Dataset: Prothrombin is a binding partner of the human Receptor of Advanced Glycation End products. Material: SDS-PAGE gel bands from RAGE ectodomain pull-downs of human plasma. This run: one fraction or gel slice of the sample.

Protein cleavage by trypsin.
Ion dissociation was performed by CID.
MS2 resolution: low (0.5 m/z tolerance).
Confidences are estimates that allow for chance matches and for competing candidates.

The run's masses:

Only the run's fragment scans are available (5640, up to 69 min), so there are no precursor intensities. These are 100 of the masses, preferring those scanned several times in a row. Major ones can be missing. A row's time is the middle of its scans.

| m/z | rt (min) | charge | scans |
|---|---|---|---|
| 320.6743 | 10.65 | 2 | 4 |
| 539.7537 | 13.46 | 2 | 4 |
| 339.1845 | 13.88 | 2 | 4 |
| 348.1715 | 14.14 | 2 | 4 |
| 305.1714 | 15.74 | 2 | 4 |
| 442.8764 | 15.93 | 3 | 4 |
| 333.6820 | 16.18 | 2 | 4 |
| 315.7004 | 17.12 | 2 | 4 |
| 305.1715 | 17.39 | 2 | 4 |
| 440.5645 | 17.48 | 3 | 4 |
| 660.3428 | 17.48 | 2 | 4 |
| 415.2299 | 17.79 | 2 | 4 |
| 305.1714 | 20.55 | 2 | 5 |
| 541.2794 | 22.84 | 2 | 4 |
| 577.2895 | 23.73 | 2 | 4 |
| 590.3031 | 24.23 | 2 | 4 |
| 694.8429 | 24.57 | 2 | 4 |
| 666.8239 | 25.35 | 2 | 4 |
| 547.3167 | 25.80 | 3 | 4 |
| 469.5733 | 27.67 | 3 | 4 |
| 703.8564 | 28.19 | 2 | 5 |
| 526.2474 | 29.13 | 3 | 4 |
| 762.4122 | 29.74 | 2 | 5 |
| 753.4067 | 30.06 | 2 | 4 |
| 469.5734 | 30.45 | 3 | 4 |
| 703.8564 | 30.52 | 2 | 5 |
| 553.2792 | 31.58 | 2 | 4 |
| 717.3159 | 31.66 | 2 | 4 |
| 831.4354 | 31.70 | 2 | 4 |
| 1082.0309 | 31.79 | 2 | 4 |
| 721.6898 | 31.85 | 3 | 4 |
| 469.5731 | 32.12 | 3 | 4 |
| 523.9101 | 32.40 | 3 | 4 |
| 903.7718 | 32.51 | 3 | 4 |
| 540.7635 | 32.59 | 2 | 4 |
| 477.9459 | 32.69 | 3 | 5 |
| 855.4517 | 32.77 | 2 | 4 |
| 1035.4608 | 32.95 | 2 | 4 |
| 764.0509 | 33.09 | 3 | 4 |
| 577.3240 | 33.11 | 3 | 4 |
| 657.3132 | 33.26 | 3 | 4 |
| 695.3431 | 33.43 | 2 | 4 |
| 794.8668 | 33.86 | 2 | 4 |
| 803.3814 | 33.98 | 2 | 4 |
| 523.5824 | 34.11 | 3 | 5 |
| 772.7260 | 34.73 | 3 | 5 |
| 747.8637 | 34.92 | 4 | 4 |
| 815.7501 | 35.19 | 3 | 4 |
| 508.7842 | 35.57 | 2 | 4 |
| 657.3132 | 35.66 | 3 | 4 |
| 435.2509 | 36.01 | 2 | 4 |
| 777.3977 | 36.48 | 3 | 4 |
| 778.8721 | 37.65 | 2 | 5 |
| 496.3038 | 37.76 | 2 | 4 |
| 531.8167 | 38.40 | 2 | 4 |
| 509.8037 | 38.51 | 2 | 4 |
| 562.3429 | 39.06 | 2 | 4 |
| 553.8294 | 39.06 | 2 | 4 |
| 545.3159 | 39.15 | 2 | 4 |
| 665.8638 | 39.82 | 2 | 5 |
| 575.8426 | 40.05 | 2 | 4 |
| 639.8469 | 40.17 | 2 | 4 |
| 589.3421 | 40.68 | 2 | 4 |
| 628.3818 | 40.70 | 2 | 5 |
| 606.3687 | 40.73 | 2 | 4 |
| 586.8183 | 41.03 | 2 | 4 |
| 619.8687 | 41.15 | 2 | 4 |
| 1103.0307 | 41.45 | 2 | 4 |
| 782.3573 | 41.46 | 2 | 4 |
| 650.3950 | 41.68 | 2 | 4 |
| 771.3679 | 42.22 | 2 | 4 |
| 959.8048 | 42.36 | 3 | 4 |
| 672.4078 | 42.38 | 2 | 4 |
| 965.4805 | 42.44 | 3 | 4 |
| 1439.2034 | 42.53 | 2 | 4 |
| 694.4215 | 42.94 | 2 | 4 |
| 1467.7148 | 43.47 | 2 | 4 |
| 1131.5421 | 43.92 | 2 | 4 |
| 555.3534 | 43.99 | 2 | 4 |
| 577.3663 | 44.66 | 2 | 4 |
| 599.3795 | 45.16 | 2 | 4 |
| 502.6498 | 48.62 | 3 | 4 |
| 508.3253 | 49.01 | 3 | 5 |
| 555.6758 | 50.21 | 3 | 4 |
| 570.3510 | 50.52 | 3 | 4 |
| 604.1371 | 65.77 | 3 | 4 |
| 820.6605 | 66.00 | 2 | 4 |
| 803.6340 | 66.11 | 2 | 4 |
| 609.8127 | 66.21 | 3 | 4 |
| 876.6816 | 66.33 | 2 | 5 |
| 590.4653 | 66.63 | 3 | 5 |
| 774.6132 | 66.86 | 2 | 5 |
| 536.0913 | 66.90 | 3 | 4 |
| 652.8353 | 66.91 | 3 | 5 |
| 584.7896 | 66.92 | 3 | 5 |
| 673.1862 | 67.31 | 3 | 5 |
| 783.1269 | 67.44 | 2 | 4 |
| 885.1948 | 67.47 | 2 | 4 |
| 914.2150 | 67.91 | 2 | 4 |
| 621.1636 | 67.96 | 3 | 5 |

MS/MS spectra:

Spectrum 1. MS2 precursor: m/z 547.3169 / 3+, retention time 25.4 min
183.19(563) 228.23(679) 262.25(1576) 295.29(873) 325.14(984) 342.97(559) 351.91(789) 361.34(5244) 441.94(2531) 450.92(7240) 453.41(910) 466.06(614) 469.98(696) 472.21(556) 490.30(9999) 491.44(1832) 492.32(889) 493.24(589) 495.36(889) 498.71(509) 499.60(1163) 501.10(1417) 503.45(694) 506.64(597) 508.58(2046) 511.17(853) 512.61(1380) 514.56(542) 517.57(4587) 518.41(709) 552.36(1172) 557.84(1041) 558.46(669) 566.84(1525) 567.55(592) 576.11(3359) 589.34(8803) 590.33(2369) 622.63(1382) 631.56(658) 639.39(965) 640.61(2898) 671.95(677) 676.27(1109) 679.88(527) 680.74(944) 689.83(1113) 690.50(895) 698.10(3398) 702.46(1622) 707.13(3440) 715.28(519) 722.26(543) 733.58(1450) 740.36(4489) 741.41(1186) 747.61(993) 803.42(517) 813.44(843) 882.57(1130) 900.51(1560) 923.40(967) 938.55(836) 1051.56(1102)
Interpreted peaks:
262.25 → y(2) +SR
361.34 → y(3) +V
490.30 → y(4) +E
589.34 → y(5) +V
295.29 → y(5)^2
702.46 → y(6) +L
351.91 → y(6)^2
803.42 → y(7) +T
900.51 → y(8) +P
450.92 → y(8)^2
707.13 → y(13)^2
228.23 → b(2) +KV
325.14 → b(3) +P
453.41 → b(4) +Q
552.36 → b(5) +V
639.39 → b(6) +S
740.36 → b(7) +T
938.55 → b(9) +PT
469.98 → b(9)^2
1051.56 → b(10) +L
576.11 → b(11)^2 +V
640.61 → b(12)^2 +E
689.83 → b(13)^2 +V
733.58 → b(14)^2 +S
472.21 → y(4)-18
882.57 → y(8)-18
441.94 → y(8)-18^2
698.10 → y(13)-18^2
747.61 → y(14)-18^2
517.57 → b(10)-18^2
566.84 → b(11)-18^2
631.56 → b(12)-18^2
491.44 → y(4) iso1
590.33 → y(5) iso1
741.41 → b(7) iso1
Top hit: KVPQVSTPTLVEVSR (99%)
Source protein: Albumin (ALB, P02768)

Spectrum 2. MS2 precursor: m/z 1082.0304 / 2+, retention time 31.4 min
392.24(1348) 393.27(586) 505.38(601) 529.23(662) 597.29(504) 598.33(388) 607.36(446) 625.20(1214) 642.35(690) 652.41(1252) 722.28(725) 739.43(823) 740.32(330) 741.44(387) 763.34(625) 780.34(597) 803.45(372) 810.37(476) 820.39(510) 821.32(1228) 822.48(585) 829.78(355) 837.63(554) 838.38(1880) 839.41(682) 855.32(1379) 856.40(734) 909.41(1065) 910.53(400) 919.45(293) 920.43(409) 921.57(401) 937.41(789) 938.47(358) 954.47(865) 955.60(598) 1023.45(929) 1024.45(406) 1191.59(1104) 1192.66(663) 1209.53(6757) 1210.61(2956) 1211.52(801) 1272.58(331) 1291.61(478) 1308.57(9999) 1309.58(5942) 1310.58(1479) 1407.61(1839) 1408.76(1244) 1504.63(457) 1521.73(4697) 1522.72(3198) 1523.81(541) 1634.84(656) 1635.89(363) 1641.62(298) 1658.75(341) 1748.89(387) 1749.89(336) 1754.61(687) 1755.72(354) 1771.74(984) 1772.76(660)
Interpreted peaks:
392.24 → y(4)
505.38 → y(5) +I
652.41 → y(6) +F
780.34 → y(7) +Q
909.41 → y(8) +E
1023.45 → y(9) +N
1209.53 → y(11) +EG
1308.57 → y(12) +V
1407.61 → y(13) +V
1521.73 → y(14) +N
1634.84 → y(15) +I
1748.89 → y(16) +N
529.23 → b(5)
642.35 → b(6) +I
855.32 → b(8) +NV
954.47 → b(9) +V
1658.75 → b(15)
1771.74 → b(16) +I
763.34 → y(7)-17
1191.59 → y(11)-18
1291.61 → y(12)-17
1504.63 → y(14)-17
625.20 → b(6)-17
838.38 → b(8)-17
937.41 → b(9)-17
1641.62 → b(15)-17
839.41 → b(8)-17 iso1
856.40 → b(8) iso1
910.53 → y(8) iso1
938.47 → b(9)-17 iso1
955.60 → b(9) iso1
1024.45 → y(9) iso1
1192.66 → y(11)-18 iso1
1210.61 → y(11) iso1
1309.58 → y(12) iso1
1408.76 → y(13) iso1
1522.72 → y(14) iso1
1635.89 → y(15) iso1
1749.89 → y(16) iso1
1772.76 → b(16) iso1
Top hit: LGEDNINVVEGNEQFISASK (99%)
Source protein: Serine protease 1 (PRSS1, P00760, Bos taurus), a common contaminant

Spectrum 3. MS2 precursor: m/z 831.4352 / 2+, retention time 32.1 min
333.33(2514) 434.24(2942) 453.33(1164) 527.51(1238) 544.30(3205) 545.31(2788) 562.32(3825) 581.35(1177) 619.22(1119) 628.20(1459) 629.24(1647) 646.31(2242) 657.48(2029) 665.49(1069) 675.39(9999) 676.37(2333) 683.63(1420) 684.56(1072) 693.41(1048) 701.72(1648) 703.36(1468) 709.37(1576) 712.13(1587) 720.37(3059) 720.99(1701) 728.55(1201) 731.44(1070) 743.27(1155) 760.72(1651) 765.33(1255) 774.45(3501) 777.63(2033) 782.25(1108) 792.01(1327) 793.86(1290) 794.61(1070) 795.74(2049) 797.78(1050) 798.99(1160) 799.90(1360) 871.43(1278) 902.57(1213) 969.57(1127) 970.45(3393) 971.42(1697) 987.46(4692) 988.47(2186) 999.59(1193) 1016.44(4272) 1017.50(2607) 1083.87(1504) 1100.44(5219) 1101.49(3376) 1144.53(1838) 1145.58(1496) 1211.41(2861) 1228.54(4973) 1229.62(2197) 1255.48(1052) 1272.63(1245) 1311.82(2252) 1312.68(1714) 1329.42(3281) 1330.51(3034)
Interpreted peaks:
333.33 → y(2) +KW
434.24 → y(3) +T
562.32 → y(4) +Q
675.39 → y(5) +L
774.45 → y(6) +V
902.57 → y(7) +Q
1016.44 → y(8) +N
1144.53 → y(9) +Q
1272.63 → y(10) +Q
646.31 → b(5)
987.46 → b(8) +NQV
1100.44 → b(9) +L
1228.54 → b(10) +Q
544.30 → y(4)-18
629.24 → b(5)-17
743.27 → b(6)-17
871.43 → b(7)-17
970.45 → b(8)-17
676.37 → y(5) iso1
971.42 → b(8)-17 iso1
988.47 → b(8) iso1
1017.50 → y(8) iso1
1101.49 → b(9) iso1
1145.58 → y(9) iso1
1229.62 → b(10) iso1
Top hit: FLEQQNQVLQTKW (99%)
Source protein: Keratin, type II cytoskeletal 1 (KRT1, P04264) (or a close relative), a common contaminant

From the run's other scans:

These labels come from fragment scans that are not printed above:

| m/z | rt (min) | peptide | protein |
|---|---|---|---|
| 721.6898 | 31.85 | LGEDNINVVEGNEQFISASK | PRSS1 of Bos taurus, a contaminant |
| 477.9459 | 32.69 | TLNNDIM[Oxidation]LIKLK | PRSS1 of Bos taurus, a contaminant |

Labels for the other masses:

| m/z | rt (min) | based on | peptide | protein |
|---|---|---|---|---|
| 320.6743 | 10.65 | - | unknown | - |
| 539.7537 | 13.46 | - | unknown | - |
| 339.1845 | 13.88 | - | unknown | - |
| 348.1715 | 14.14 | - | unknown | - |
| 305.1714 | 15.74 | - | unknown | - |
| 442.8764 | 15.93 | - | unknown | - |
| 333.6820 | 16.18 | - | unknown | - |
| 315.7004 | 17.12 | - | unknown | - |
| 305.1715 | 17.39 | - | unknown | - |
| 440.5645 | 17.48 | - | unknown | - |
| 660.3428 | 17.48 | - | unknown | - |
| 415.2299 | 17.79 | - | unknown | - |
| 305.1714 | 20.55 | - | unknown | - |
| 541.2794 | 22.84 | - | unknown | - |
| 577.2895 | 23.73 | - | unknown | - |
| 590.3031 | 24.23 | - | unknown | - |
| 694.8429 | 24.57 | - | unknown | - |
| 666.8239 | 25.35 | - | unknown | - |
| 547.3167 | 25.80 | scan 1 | KVPQVSTPTLVEVSR | ALB |
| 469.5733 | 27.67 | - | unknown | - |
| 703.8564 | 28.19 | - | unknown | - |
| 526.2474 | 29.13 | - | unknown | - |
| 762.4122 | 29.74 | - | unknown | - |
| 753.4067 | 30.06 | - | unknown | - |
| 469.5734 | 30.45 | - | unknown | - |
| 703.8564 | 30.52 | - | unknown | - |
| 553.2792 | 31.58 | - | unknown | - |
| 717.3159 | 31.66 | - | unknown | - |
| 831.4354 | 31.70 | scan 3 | FLEQQNQVLQTKW | KRT1 (or a close relative), a contaminant |
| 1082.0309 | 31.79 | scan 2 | LGEDNINVVEGNEQFISASK | PRSS1 of Bos taurus, a contaminant |
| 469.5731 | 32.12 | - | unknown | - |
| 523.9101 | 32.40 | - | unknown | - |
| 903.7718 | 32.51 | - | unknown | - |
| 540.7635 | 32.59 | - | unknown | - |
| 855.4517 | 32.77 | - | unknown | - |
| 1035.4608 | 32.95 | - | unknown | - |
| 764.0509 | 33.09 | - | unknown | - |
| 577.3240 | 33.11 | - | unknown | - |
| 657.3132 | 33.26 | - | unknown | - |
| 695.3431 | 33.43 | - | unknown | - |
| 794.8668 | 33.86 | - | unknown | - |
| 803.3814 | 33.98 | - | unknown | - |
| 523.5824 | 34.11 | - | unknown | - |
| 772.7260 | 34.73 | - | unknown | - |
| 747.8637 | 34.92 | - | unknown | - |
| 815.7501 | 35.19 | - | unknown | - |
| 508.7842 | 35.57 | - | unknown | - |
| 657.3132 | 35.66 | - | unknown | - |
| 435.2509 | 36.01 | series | likely an ethoxylated polymer, in a series 44.026 Da apart in neutral mass | - |
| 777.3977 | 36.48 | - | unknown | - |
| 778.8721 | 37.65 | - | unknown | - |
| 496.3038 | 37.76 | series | likely an ethoxylated polymer, in a series 44.026 Da apart in neutral mass | - |
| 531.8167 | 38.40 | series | likely an ethoxylated polymer, in a series 44.026 Da apart in neutral mass | - |
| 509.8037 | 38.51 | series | likely an ethoxylated polymer, in a series 44.026 Da apart in neutral mass | - |
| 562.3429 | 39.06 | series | likely an ethoxylated polymer, in a series 44.026 Da apart in neutral mass | - |
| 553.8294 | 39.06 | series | likely an ethoxylated polymer, in a series 44.026 Da apart in neutral mass | - |
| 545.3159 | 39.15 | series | likely an ethoxylated polymer, in a series 44.026 Da apart in neutral mass | - |
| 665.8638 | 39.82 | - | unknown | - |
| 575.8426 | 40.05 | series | likely an ethoxylated polymer, in a series 44.026 Da apart in neutral mass | - |
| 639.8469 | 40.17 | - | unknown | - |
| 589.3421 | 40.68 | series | likely an ethoxylated polymer, in a series 44.026 Da apart in neutral mass | - |
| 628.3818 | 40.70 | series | likely an ethoxylated polymer, in a series 44.026 Da apart in neutral mass | - |
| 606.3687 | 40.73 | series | likely an ethoxylated polymer, in a series 44.026 Da apart in neutral mass | - |
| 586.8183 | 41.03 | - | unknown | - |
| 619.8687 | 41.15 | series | likely an ethoxylated polymer, in a series 44.026 Da apart in neutral mass | - |
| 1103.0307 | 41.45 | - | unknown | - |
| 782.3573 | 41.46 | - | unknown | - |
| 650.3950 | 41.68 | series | likely an ethoxylated polymer, in a series 44.026 Da apart in neutral mass | - |
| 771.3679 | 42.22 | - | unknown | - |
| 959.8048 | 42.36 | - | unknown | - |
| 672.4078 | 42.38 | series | likely an ethoxylated polymer, in a series 44.026 Da apart in neutral mass | - |
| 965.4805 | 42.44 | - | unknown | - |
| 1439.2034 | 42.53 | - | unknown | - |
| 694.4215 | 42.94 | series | likely an ethoxylated polymer, in a series 44.026 Da apart in neutral mass | - |
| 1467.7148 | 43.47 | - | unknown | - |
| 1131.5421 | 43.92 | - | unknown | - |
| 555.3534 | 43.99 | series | likely an ethoxylated polymer, in a series 44.026 Da apart in neutral mass | - |
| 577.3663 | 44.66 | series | likely an ethoxylated polymer, in a series 44.026 Da apart in neutral mass | - |
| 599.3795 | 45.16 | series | likely an ethoxylated polymer, in a series 44.026 Da apart in neutral mass | - |
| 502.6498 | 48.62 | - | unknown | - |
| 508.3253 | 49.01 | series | likely an ethoxylated polymer, in a series 44.026 Da apart in neutral mass | - |
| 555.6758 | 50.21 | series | likely an ethoxylated polymer, in a series 44.026 Da apart in neutral mass | - |
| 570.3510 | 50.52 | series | likely an ethoxylated polymer, in a series 44.026 Da apart in neutral mass | - |
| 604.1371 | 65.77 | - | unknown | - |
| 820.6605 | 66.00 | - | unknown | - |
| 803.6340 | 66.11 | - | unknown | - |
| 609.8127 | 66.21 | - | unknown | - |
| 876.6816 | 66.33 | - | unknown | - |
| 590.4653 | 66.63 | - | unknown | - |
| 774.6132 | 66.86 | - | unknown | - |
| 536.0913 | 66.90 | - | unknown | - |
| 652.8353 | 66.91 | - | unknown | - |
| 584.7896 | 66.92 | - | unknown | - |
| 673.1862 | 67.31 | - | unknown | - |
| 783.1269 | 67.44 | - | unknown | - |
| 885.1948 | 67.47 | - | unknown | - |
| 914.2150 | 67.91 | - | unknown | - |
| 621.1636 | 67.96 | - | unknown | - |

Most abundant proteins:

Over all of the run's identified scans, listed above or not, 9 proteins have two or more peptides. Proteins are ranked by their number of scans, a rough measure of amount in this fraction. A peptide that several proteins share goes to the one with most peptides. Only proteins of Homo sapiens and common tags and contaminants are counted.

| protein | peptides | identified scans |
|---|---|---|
| Serine protease 1 (PRSS1, P00760, Bos taurus), a common contaminant | 13 | 57 |
| Keratin, type II cytoskeletal 1 (KRT1, P04264), a common contaminant | 22 | 44 |
| Apolipoprotein B-100 (APOB, P04114) | 25 | 41 |
| Albumin (ALB, P02768) | 7 | 20 |
| Keratin, type I cytoskeletal 9 (KRT9, P35527), a common contaminant | 10 | 15 |
| Keratin, type I cytoskeletal 10 (KRT10, P13645), a common contaminant | 8 | 15 |
| Keratin, type II cytoskeletal 2 epidermal (KRT2, P35908), a common contaminant | 7 | 11 |
| Albumin (ALB, P02769, Bos taurus), a common contaminant | 5 | 11 |
| Chymotrypsinogen A (P00766, Bos taurus), a common contaminant | 2 | 4 |